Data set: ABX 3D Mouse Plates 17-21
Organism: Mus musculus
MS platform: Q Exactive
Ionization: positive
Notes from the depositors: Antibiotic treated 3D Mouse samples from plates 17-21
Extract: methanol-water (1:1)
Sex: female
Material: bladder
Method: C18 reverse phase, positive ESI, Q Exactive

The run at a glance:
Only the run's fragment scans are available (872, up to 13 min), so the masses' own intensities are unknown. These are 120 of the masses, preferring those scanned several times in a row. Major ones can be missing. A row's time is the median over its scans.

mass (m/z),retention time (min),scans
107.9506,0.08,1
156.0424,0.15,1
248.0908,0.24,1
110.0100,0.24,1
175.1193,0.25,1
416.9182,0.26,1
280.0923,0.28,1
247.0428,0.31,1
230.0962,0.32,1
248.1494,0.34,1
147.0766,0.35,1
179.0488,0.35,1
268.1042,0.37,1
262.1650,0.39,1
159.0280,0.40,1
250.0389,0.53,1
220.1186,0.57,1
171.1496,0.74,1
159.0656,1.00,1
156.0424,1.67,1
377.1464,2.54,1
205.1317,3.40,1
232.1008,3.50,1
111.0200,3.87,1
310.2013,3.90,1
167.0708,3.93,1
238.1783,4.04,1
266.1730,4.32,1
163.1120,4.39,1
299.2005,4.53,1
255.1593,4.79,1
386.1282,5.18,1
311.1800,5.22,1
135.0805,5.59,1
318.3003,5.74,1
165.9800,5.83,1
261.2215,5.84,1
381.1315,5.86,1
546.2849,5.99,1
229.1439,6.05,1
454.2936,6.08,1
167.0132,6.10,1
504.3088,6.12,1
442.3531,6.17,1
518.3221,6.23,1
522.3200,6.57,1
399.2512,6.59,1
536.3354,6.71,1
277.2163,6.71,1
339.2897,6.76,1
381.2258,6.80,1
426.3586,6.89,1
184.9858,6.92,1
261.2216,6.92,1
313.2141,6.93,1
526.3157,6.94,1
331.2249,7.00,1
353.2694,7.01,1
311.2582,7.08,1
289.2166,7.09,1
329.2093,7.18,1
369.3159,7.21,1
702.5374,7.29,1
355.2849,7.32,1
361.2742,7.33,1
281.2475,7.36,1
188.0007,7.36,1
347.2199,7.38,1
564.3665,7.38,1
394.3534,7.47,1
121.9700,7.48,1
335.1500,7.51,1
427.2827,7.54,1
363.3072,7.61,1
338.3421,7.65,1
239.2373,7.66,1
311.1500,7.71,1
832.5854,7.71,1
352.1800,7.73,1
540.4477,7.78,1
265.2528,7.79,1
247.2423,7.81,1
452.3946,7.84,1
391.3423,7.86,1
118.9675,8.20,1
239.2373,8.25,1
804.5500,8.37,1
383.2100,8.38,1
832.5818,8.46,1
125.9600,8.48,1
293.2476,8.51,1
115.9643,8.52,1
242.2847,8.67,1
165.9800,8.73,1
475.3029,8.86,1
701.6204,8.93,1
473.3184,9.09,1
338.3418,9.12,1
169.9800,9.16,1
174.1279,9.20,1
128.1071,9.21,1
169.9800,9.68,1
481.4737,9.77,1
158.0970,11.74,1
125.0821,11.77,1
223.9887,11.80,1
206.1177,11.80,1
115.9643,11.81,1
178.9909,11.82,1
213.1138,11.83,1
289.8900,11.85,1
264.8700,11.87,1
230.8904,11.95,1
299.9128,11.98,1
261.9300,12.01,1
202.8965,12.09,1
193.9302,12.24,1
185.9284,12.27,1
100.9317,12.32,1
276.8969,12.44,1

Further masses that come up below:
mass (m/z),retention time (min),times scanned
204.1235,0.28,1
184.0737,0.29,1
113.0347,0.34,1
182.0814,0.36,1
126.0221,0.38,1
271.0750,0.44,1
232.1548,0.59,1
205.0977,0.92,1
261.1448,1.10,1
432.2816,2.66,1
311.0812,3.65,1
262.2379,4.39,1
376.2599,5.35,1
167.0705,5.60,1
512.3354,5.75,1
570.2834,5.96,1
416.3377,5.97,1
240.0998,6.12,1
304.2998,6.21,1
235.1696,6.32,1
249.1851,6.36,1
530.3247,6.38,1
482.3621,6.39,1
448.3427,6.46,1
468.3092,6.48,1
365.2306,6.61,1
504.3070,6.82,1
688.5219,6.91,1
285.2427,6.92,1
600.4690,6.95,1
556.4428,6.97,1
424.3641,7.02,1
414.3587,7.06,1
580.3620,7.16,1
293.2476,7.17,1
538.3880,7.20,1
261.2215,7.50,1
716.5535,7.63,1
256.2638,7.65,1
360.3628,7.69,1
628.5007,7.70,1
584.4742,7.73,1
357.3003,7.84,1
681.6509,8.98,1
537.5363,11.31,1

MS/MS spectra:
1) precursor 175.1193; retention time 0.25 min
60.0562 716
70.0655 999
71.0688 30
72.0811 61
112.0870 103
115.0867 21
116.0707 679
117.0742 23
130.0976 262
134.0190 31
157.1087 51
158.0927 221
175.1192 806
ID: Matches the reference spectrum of Arginine. Formula C6H14N4O2, ion [M+H]+, structure N=C(N)NCCCC(N)C(=O)O.
Peaks:
m/z 175.1192 precursor
m/z 158.0927 C6H12N3O2+
m/z 157.1087 C6H13N4O+
m/z 130.0976 C5H12N3O+
m/z 116.0707 C5H10NO2+ (*CCCC(N)C(=O)O)
m/z 115.0867 C5H11N2O+
m/z 112.0870 C5H10N3+
m/z 72.0811 C4H10N+
m/z 70.0655 C4H8N+

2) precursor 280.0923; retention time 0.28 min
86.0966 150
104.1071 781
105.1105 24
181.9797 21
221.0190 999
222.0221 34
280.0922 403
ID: Glycero-3-phosphocholine, C[N+](C)(C)CCOP(=O)([O-])OCC(O)CO; C8H20NO6P, [M+Na]+. No standard was run. Class: Glycerophospholipids.
Peaks:
m/z 280.0922 precursor
m/z 221.0190 C5H11NaO6P+ (*CCOP(=O)([O-])OCC(O)CO)
m/z 104.1071 C5H14NO+ choline
m/z 86.0966 C5H12N+
Possible structures for C8H20NO6P [M+Na]+ (probability):
Glycero-3-phosphocholine, C[N+](C)(C)CCOP(=O)([O-])OCC(O)CO, p=98%
none of these, p=2%

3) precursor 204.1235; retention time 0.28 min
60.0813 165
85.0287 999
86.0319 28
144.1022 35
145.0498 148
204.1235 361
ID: [M]+ of Acetylcarnitine (C9H18NO4); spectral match. CC(=O)OC(CC(=O)O)C[N+](C)(C)C A positional isomer or stereoisomer could give the same spectrum.
Peaks:
m/z 204.1235 precursor
m/z 145.0498 C6H9O4+ (*CC(CC(=O)O)OC(C)=O)
m/z 144.1022 C7H14NO2+
m/z 85.0287 C4H5O2+ acylcarnitine marker
m/z 60.0813 C3H10N+ protonated trimethylamine

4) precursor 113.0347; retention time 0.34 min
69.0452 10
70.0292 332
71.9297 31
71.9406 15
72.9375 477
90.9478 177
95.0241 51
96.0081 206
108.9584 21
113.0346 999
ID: Likely Uracil, O=c1cc[nH]c(=O)[nH]1 (C4H4N2O2, [M+H]+).

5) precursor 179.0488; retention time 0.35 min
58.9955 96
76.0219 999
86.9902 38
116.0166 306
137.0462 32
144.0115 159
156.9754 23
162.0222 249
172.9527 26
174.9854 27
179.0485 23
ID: [M+H]+ of Cys-gly (C5H10N2O3S); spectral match. NC(CS)C(O)=NCC(=O)O Stereochemistry is not determined.
Peaks:
m/z 179.0485 precursor
m/z 162.0222 C5H8NO3S+
m/z 144.0115 C5H6NO2S+
m/z 116.0166 C4H6NOS+
m/z 86.9902 C3H3OS+
m/z 76.0219 C2H6NS+
m/z 58.9955 C2H3S+

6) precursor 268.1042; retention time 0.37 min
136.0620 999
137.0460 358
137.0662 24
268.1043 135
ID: Adenosine, Nc1ncnc2c1ncn2C1OC(CO)C(O)C1O; C10H13N5O4, [M+H]+. No standard was run.
Peaks:
m/z 268.1043 precursor
m/z 137.0460 C5H5N4O+
m/z 136.0620 C5H6N5+ protonated adenine
Possible structures for C10H13N5O4 [M+H]+ (probability):
Adenosine, Nc1ncnc2c1ncn2C1OC(CO)C(O)C1O, p=92%
none of these, p=8%

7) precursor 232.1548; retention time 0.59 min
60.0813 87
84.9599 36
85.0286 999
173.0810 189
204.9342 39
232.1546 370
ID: acylcarnitine; CAR 4:0; C11H21NO4; [M+H]+. The spectrum gives chain length, not branching or attachment site.
Peaks:
m/z 232.1546 precursor
m/z 173.0810 C8H13O4+
m/z 85.0286 C4H5O2+
m/z 60.0813 C3H10N+

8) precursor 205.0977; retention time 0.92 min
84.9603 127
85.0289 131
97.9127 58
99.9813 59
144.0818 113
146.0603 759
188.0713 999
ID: Likely Tryptophan, NC(Cc1c[nH]c2ccccc12)C(=O)O (C11H12N2O2, [M+H]+). Class: Indoles and derivatives.
Peaks:
m/z 188.0713 C11H10NO2+
m/z 146.0603 C9H8NO+
m/z 144.0818 C10H10N+
m/z 85.0289 C4H5O2+
Possible structures for C11H12N2O2 [M+H]+ (probability):
Tryptophan, NC(Cc1c[nH]c2ccccc12)C(=O)O, p=81%
none of these, p=19%

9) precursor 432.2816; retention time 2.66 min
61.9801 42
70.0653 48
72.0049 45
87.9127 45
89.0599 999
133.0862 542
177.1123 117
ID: Likely Nonaethylene glycol, OCCOCCOCCOCCOCCOCCOCCOCCOCCO (C18H38O10, [M+NH4]+). Class: Organooxygen compounds.
Peaks:
m/z 177.1123 C8H17O4+ (*CCOCCOCCOCCO)
m/z 133.0862 C6H13O3+ (*CCOCCOCCO)
m/z 89.0599 C4H9O2+ (*CCOCCO)
Possible structures for C18H38O10 [M+NH4]+ (probability):
Nonaethylene glycol, OCCOCCOCCOCCOCCOCCOCCOCCOCCO, p=86%
none of these, p=14%

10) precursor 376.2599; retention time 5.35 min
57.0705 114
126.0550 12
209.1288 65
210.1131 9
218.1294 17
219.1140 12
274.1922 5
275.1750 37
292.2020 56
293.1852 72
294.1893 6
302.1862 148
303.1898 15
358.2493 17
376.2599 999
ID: Likely CC(C)(C)C(=O)Nc1cc(NC(=O)C(C)(C)C)cc(NC(=O)C(C)(C)C)c1 (C21H33N3O3, [M+H]+). Class: Benzene and substituted derivatives.
Peaks:
m/z 376.2599 precursor
m/z 358.2493 C21H32N3O2+
m/z 302.1862 C17H24N3O2+
m/z 292.2020 C16H26N3O2+ (*Nc1cc(NC(=O)C(C)(C)C)cc(NC(=O)C(C)(C)C)c1)
m/z 275.1750 C16H23N2O2+ (*c1cc(NC(=O)C(C)(C)C)cc(NC(=O)C(C)(C)C)c1)
m/z 219.1140 C12H15N2O2+
m/z 218.1294 C12H16N3O+
m/z 210.1131 C11H16NO3+
m/z 209.1288 C11H17N2O2+
m/z 126.0550 C6H8NO2+
m/z 57.0705 C4H9+ (*C(C)(C)C)
Possible structures for C21H33N3O3 [M+H]+ (probability):
CC(C)(C)C(=O)Nc1cc(NC(=O)C(C)(C)C)cc(NC(=O)C(C)(C)C)c1, p=76%
none of these, p=24%

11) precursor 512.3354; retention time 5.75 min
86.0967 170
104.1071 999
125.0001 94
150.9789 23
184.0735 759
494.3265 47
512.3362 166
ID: Tentatively the lipid LPC 16:0;O (C24H50NO8P, [M+H]+).
Peaks:
m/z 512.3362 precursor
m/z 494.3265 C24H49NO7P+
m/z 184.0735 C5H15NO4P+
m/z 125.0001 C2H6O4P+
m/z 104.1071 C5H14NO+
m/z 86.0967 C5H12N+

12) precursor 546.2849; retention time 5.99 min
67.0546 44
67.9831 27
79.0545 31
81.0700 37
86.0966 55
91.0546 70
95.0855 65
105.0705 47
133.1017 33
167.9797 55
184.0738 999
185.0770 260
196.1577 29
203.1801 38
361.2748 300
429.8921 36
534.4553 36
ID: Tentatively the lipid LPS 20:4 (C26H44NO9P, [M+H]+).
Peaks:
m/z 361.2748 C23H37O3+
m/z 184.0738 C5H15NO4P+
m/z 105.0705 C8H9+
m/z 95.0855 C7H11+
m/z 91.0546 C7H7+
m/z 86.0966 C5H12N+
m/z 67.0546 C5H7+

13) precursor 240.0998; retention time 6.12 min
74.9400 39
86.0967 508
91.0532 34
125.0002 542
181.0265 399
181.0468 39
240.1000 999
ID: Tentatively C[N+](C)(C)CCOP(=O)(O)OCCC=O or a related isomer (C8H19NO5P, [M]+). Class: Organic phosphoric acids and derivatives.
Peaks:
m/z 240.1000 precursor
m/z 181.0265 C5H10O5P+
m/z 125.0002 C2H6O4P+
m/z 86.0967 C5H12N+

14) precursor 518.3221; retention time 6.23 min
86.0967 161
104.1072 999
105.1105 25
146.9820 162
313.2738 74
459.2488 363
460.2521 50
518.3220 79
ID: LPC 16:0, C24H50NO7P, [M+Na]+ (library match). Branching and the place of the chain on the backbone are not determined.
Peaks:
m/z 518.3220 precursor
m/z 459.2488 C21H41NaO7P+
m/z 313.2738 C19H37O3+
m/z 146.9820 C2H5NaO4P+
m/z 104.1072 C5H14NO+
m/z 86.0967 C5H12N+

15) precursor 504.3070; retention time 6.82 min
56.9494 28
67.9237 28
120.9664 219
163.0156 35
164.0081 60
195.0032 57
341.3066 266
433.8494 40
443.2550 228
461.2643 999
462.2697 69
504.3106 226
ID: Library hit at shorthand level: LPE 18:0 | C23H48NO7P | [M+Na]+. The spectrum gives chain length, not branching or attachment site. Class: lysophosphatidylethanolamine.
Peaks:
m/z 504.3106 precursor
m/z 461.2643 C21H43NaO7P+
m/z 443.2550 C21H41NaO6P+
m/z 341.3066 C21H41O3+
m/z 195.0032 C3H9NaO6P+
m/z 164.0081 C2H8NNaO4P+

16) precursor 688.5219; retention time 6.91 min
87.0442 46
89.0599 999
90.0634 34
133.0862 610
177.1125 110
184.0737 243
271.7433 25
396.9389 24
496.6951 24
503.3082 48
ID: Tentatively CCCCCCCCCCCCOCCOCCOCCOCCOCCOCCOCCOCCOCCOCCOCCO or a related isomer (C34H70O12, [M+NH4]+).
Peaks:
m/z 503.3082 C22H47O12+
m/z 177.1125 C8H17O4+
m/z 133.0862 C6H13O3+
m/z 89.0599 C4H9O2+
m/z 87.0442 C4H7O2+

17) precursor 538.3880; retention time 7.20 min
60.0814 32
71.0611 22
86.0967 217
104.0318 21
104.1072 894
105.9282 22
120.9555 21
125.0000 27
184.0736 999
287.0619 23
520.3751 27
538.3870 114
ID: Lipid: LPC 19:0 (C27H56NO7P, [M+H]+).
Peaks:
m/z 538.3870 precursor
m/z 184.0736 C5H15NO4P+
m/z 104.1072 C5H14NO+
m/z 86.0967 C5H12N+

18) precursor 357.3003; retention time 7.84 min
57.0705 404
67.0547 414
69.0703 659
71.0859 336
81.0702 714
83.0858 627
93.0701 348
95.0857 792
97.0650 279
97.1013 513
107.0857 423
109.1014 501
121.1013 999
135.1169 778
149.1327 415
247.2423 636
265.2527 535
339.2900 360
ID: Tentatively the lipid MG 18:1 (C21H40O4, [M+H]+).
Peaks:
m/z 339.2900 C21H39O3+
m/z 265.2527 C18H33O+
m/z 247.2423 C18H31+
m/z 149.1327 C11H17+
m/z 135.1169 C10H15+
m/z 121.1013 C9H13+
m/z 109.1014 C8H13+
m/z 107.0857 C8H11+
m/z 97.1013 C7H13+
m/z 97.0650 C6H9O+
m/z 95.0857 C7H11+
m/z 93.0701 C7H9+
m/z 83.0858 C6H11+
m/z 81.0702 C6H9+
m/z 71.0859 C5H11+
m/z 69.0703 C5H9+
m/z 67.0547 C5H7+
m/z 57.0705 C4H9+

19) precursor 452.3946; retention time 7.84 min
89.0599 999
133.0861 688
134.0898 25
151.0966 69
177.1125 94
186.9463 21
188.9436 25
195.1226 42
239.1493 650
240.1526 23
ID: [M+NH4]+ of C24H50O6; probably CCCCCCCCCCCCCCOCCOCCOCCOCCOCCO or a near isomer. Class: Organooxygen compounds.
Peaks:
m/z 239.1493 C10H23O6+
m/z 195.1226 C8H19O5+
m/z 151.0966 C6H15O4+

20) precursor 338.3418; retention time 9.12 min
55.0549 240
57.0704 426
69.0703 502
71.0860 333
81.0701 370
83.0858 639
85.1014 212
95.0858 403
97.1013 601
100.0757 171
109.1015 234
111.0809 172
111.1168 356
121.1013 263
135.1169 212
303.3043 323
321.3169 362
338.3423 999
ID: [M+H]+ of FA 22:1 amide, C22H43NO; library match, given at the level the spectrum supports.
Peaks:
m/z 338.3423 precursor
m/z 321.3169 C22H41O+
m/z 303.3043 C22H39+
m/z 135.1169 C10H15+
m/z 121.1013 C9H13+
m/z 111.1168 C8H15+
m/z 111.0809 C7H11O+
m/z 109.1015 C8H13+
m/z 100.0757 C5H10NO+
m/z 97.1013 C7H13+
m/z 95.0858 C7H11+
m/z 85.1014 C6H13+
m/z 83.0858 C6H11+
m/z 81.0701 C6H9+
m/z 71.0860 C5H11+
m/z 69.0703 C5H9+
m/z 57.0704 C4H9+
m/z 55.0549 C4H7+

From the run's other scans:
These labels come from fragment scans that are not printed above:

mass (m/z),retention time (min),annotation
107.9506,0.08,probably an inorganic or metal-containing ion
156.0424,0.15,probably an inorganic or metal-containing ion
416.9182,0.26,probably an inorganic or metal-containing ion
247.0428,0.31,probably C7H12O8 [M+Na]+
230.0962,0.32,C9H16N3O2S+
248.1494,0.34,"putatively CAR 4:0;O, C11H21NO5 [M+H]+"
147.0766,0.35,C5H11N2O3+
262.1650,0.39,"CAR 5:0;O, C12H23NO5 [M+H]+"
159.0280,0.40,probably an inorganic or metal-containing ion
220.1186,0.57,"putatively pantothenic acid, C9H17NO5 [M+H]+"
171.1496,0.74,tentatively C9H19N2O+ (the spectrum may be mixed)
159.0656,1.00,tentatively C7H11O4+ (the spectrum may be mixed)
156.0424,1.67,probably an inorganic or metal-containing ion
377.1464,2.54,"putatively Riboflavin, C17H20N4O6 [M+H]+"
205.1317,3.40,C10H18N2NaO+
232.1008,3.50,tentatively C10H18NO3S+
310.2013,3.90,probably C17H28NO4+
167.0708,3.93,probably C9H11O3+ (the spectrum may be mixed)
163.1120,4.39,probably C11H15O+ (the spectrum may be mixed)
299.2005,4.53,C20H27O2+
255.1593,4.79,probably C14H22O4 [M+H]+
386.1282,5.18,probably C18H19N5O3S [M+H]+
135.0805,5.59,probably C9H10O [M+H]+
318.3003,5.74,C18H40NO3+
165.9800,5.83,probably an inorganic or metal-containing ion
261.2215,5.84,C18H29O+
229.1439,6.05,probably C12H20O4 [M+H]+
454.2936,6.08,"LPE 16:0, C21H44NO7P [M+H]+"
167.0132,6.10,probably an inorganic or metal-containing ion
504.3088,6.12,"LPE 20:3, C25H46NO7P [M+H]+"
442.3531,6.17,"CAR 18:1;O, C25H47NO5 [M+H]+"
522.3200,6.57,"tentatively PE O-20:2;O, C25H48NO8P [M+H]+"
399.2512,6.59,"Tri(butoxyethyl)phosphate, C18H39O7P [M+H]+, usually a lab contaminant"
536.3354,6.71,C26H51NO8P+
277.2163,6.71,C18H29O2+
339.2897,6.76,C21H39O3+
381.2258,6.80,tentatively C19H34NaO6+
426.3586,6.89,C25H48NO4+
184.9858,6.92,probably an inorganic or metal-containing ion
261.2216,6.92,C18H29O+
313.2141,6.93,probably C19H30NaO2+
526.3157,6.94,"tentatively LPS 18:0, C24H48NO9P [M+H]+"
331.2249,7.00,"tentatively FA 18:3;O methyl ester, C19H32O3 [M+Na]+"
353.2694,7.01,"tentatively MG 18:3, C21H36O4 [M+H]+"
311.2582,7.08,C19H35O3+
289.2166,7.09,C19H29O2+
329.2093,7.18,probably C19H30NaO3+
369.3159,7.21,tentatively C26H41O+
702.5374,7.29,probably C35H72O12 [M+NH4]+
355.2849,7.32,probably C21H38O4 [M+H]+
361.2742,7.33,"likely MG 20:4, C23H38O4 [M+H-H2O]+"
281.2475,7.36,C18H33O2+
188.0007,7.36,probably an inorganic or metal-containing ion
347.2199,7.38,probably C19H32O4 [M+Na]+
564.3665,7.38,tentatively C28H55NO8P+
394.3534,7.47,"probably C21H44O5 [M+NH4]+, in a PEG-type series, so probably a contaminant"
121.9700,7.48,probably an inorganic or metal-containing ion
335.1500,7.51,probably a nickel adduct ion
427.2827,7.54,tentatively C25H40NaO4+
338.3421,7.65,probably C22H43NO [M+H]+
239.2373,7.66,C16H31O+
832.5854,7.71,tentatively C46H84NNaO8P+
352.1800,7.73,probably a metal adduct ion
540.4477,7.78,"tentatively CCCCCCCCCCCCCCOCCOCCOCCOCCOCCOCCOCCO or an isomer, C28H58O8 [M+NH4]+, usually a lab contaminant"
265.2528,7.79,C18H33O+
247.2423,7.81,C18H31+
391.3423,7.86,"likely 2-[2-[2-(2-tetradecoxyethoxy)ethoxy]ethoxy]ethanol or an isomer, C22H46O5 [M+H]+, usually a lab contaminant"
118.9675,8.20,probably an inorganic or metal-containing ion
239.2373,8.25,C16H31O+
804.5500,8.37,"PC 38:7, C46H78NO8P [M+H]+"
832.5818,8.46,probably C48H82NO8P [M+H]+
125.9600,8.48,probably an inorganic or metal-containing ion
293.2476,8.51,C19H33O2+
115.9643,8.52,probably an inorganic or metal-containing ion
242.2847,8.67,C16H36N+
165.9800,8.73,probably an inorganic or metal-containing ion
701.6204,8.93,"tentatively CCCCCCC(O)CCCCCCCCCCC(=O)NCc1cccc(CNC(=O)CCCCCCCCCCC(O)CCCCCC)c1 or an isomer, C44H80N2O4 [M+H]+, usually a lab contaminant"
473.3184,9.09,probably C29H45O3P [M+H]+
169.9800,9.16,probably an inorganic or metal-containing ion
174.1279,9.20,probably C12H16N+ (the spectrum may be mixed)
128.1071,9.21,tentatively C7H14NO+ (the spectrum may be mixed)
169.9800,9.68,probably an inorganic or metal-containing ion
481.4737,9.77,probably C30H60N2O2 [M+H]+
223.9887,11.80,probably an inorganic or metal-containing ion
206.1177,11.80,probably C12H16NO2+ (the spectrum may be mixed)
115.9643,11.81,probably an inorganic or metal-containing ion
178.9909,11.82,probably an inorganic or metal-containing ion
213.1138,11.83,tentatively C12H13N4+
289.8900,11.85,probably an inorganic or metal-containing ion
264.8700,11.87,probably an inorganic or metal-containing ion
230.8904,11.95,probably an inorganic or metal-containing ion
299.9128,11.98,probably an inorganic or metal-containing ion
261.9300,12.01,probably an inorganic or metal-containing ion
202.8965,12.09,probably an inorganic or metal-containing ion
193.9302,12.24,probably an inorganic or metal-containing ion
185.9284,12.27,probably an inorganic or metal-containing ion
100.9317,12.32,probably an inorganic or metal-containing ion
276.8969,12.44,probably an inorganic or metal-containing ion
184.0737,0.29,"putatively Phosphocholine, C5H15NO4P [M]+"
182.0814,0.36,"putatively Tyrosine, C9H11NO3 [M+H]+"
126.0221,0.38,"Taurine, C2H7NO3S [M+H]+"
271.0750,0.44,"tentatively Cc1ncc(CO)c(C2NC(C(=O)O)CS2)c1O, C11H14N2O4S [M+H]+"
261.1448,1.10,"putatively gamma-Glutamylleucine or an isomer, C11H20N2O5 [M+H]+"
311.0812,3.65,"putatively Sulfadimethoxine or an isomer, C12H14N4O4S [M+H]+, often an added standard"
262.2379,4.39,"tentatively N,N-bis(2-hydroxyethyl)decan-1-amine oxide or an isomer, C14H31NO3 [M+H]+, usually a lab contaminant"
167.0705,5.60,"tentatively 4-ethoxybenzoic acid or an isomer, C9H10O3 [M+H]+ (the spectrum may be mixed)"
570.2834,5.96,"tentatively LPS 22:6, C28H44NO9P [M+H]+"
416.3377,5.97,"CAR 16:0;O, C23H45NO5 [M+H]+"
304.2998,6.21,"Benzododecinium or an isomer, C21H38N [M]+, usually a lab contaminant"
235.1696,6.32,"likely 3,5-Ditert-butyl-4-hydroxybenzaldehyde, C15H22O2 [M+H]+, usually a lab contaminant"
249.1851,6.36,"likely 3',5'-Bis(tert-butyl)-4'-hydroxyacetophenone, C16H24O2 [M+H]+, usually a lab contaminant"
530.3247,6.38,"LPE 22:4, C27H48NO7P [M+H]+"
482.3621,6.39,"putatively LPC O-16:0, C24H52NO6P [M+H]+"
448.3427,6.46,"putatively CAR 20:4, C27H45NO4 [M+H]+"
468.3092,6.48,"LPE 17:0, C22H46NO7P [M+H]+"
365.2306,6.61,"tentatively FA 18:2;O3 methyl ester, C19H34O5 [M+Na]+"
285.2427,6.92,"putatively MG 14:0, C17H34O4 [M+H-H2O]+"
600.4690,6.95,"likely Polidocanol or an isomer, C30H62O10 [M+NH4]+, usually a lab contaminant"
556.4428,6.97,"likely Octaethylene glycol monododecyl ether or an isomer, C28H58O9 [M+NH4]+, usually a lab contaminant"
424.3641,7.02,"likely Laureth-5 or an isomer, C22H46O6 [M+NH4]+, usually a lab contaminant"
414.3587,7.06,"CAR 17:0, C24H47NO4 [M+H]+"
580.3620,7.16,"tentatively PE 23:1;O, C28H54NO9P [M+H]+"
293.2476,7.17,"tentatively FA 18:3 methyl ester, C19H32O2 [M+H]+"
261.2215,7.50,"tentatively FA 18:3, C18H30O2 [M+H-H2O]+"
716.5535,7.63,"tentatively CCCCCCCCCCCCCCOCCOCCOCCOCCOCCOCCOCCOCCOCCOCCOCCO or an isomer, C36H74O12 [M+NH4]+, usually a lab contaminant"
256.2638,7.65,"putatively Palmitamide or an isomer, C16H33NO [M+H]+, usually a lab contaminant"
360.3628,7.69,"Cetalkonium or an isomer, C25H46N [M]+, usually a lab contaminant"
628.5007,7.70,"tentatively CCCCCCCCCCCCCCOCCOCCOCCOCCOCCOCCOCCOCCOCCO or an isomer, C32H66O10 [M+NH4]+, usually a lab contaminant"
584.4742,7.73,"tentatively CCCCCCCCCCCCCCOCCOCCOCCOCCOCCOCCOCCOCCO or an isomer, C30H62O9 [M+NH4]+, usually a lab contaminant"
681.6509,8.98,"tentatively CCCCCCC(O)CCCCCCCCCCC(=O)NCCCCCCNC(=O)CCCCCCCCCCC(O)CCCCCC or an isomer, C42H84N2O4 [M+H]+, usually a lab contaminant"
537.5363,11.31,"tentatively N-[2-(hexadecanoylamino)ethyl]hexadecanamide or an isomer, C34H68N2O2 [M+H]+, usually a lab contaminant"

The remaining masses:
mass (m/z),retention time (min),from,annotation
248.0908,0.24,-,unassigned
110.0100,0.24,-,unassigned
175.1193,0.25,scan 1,"putatively Arginine, C6H14N4O2 [M+H]+"
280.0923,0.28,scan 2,"Glycero-3-phosphocholine, C8H20NO6P [M+Na]+"
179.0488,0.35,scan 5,"putatively Cys-gly, C5H10N2O3S [M+H]+"
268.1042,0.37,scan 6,"Adenosine, C10H13N5O4 [M+H]+"
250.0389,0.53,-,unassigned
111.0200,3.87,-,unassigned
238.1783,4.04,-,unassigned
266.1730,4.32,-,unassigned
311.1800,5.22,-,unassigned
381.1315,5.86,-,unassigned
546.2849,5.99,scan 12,"tentatively LPS 20:4, C26H44NO9P [M+H]+"
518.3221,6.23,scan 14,"putatively LPC 16:0, C24H50NO7P [M+Na]+"
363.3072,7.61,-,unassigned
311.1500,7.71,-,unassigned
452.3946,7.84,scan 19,"likely CCCCCCCCCCCCCCOCCOCCOCCOCCOCCO or an isomer, C24H50O6 [M+NH4]+, usually a lab contaminant"
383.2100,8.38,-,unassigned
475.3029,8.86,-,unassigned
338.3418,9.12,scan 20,"putatively FA 22:1 amide, C22H43NO [M+H]+, usually a lab contaminant"
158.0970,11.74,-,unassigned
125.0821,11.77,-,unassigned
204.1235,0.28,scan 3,"putatively Acetylcarnitine, C9H18NO4 [M]+"
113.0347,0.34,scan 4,"likely Uracil, C4H4N2O2 [M+H]+"
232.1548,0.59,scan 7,"CAR 4:0, C11H21NO4 [M+H]+"
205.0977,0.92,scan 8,"likely Tryptophan, C11H12N2O2 [M+H]+"
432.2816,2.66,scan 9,"likely Nonaethylene glycol, C18H38O10 [M+NH4]+, usually a lab contaminant"
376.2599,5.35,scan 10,"likely CC(C)(C)C(=O)Nc1cc(NC(=O)C(C)(C)C)cc(NC(=O)C(C)(C)C)c1, C21H33N3O3 [M+H]+, usually a lab contaminant"
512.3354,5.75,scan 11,"tentatively LPC 16:0;O, C24H50NO8P [M+H]+"
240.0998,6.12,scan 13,"tentatively C[N+](C)(C)CCOP(=O)(O)OCCC=O or an isomer, C8H19NO5P [M]+"
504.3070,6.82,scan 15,"putatively LPE 18:0, C23H48NO7P [M+Na]+"
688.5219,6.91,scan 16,"tentatively CCCCCCCCCCCCOCCOCCOCCOCCOCCOCCOCCOCCOCCOCCOCCO or an isomer, C34H70O12 [M+NH4]+, usually a lab contaminant"
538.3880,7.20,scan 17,"LPC 19:0, C27H56NO7P [M+H]+"
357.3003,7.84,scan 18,"tentatively MG 18:1, C21H40O4 [M+H]+"

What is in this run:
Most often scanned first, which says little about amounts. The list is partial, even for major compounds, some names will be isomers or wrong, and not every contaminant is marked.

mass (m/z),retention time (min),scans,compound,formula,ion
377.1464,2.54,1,putatively Riboflavin,C17H20N4O6,[M+H]+
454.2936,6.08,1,LPE 16:0,C21H44NO7P,[M+H]+
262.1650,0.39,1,CAR 5:0;O,C12H23NO5,[M+H]+
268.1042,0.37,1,Adenosine,C10H13N5O4,[M+H]+
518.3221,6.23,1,putatively LPC 16:0,C24H50NO7P,[M+Na]+
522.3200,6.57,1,tentatively PE O-20:2;O,C25H48NO8P,[M+H]+
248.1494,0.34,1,putatively CAR 4:0;O,C11H21NO5,[M+H]+
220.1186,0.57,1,putatively pantothenic acid,C9H17NO5,[M+H]+
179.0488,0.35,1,putatively Cys-gly,C5H10N2O3S,[M+H]+
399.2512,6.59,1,"Tri(butoxyethyl)phosphate, usually a lab contaminant",C18H39O7P,[M+H]+
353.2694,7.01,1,tentatively MG 18:3,C21H36O4,[M+H]+
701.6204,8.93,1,"tentatively CCCCCCC(O)CCCCCCCCCCC(=O)NCc1cccc(CNC(=O)CCCCCCCCCCC(O)CCCCCC)c1 or an isomer, usually a lab contaminant",C44H80N2O4,[M+H]+
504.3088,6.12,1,LPE 20:3,C25H46NO7P,[M+H]+
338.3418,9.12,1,"putatively FA 22:1 amide, usually a lab contaminant",C22H43NO,[M+H]+
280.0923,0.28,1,Glycero-3-phosphocholine,C8H20NO6P,[M+Na]+
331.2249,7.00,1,tentatively FA 18:3;O methyl ester,C19H32O3,[M+Na]+
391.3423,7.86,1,"likely 2-[2-[2-(2-tetradecoxyethoxy)ethoxy]ethoxy]ethanol or an isomer, usually a lab contaminant",C22H46O5,[M+H]+
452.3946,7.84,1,"likely CCCCCCCCCCCCCCOCCOCCOCCOCCOCCO or an isomer, usually a lab contaminant",C24H50O6,[M+NH4]+
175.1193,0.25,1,putatively Arginine,C6H14N4O2,[M+H]+
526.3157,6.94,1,tentatively LPS 18:0,C24H48NO9P,[M+H]+
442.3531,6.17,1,CAR 18:1;O,C25H47NO5,[M+H]+
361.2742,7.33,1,likely MG 20:4,C23H38O4,[M+H-H2O]+
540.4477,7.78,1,"tentatively CCCCCCCCCCCCCCOCCOCCOCCOCCOCCOCCOCCO or an isomer, usually a lab contaminant",C28H58O8,[M+NH4]+
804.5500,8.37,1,PC 38:7,C46H78NO8P,[M+H]+
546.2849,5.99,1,tentatively LPS 20:4,C26H44NO9P,[M+H]+
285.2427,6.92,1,putatively MG 14:0,C17H34O4,[M+H-H2O]+
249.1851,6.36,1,"likely 3',5'-Bis(tert-butyl)-4'-hydroxyacetophenone, usually a lab contaminant",C16H24O2,[M+H]+
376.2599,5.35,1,"likely CC(C)(C)C(=O)Nc1cc(NC(=O)C(C)(C)C)cc(NC(=O)C(C)(C)C)c1, usually a lab contaminant",C21H33N3O3,[M+H]+
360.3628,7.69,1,"Cetalkonium or an isomer, usually a lab contaminant",C25H46N,[M]+
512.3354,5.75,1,tentatively LPC 16:0;O,C24H50NO8P,[M+H]+
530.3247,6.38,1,LPE 22:4,C27H48NO7P,[M+H]+
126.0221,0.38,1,Taurine,C2H7NO3S,[M+H]+
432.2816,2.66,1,"likely Nonaethylene glycol, usually a lab contaminant",C18H38O10,[M+NH4]+
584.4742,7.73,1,"tentatively CCCCCCCCCCCCCCOCCOCCOCCOCCOCCOCCOCCOCCO or an isomer, usually a lab contaminant",C30H62O9,[M+NH4]+
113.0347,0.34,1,likely Uracil,C4H4N2O2,[M+H]+
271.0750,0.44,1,tentatively Cc1ncc(CO)c(C2NC(C(=O)O)CS2)c1O,C11H14N2O4S,[M+H]+
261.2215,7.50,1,tentatively FA 18:3,C18H30O2,[M+H-H2O]+
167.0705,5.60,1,tentatively 4-ethoxybenzoic acid or an isomer (the spectrum may be mixed),C9H10O3,[M+H]+
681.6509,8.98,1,"tentatively CCCCCCC(O)CCCCCCCCCCC(=O)NCCCCCCNC(=O)CCCCCCCCCCC(O)CCCCCC or an isomer, usually a lab contaminant",C42H84N2O4,[M+H]+
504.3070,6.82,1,putatively LPE 18:0,C23H48NO7P,[M+Na]+
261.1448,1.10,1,putatively gamma-Glutamylleucine or an isomer,C11H20N2O5,[M+H]+
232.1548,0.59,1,CAR 4:0,C11H21NO4,[M+H]+
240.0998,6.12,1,tentatively C[N+](C)(C)CCOP(=O)(O)OCCC=O or an isomer,C8H19NO5P,[M]+
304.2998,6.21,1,"Benzododecinium or an isomer, usually a lab contaminant",C21H38N,[M]+
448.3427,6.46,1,putatively CAR 20:4,C27H45NO4,[M+H]+
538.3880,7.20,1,LPC 19:0,C27H56NO7P,[M+H]+
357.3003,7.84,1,tentatively MG 18:1,C21H40O4,[M+H]+
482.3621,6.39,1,putatively LPC O-16:0,C24H52NO6P,[M+H]+
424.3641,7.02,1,"likely Laureth-5 or an isomer, usually a lab contaminant",C22H46O6,[M+NH4]+
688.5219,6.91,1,"tentatively CCCCCCCCCCCCOCCOCCOCCOCCOCCOCCOCCOCCOCCOCCOCCO or an isomer, usually a lab contaminant",C34H70O12,[M+NH4]+
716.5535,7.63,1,"tentatively CCCCCCCCCCCCCCOCCOCCOCCOCCOCCOCCOCCOCCOCCOCCOCCO or an isomer, usually a lab contaminant",C36H74O12,[M+NH4]+
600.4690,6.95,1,"likely Polidocanol or an isomer, usually a lab contaminant",C30H62O10,[M+NH4]+
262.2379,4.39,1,"tentatively N,N-bis(2-hydroxyethyl)decan-1-amine oxide or an isomer, usually a lab contaminant",C14H31NO3,[M+H]+
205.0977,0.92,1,likely Tryptophan,C11H12N2O2,[M+H]+
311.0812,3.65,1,"putatively Sulfadimethoxine or an isomer, often an added standard",C12H14N4O4S,[M+H]+
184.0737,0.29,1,putatively Phosphocholine,C5H15NO4P,[M]+
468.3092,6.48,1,LPE 17:0,C22H46NO7P,[M+H]+
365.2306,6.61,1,tentatively FA 18:2;O3 methyl ester,C19H34O5,[M+Na]+
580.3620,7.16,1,tentatively PE 23:1;O,C28H54NO9P,[M+H]+
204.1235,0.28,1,putatively Acetylcarnitine,C9H18NO4,[M]+
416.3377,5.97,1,CAR 16:0;O,C23H45NO5,[M+H]+
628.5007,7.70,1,"tentatively CCCCCCCCCCCCCCOCCOCCOCCOCCOCCOCCOCCOCCOCCO or an isomer, usually a lab contaminant",C32H66O10,[M+NH4]+
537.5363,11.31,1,"tentatively N-[2-(hexadecanoylamino)ethyl]hexadecanamide or an isomer, usually a lab contaminant",C34H68N2O2,[M+H]+
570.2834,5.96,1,tentatively LPS 22:6,C28H44NO9P,[M+H]+
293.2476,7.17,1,tentatively FA 18:3 methyl ester,C19H32O2,[M+H]+
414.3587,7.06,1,CAR 17:0,C24H47NO4,[M+H]+
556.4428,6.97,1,"likely Octaethylene glycol monododecyl ether or an isomer, usually a lab contaminant",C28H58O9,[M+NH4]+
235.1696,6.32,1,"likely 3,5-Ditert-butyl-4-hydroxybenzaldehyde, usually a lab contaminant",C15H22O2,[M+H]+
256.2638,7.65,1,"putatively Palmitamide or an isomer, usually a lab contaminant",C16H33NO,[M+H]+
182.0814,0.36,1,putatively Tyrosine,C9H11NO3,[M+H]+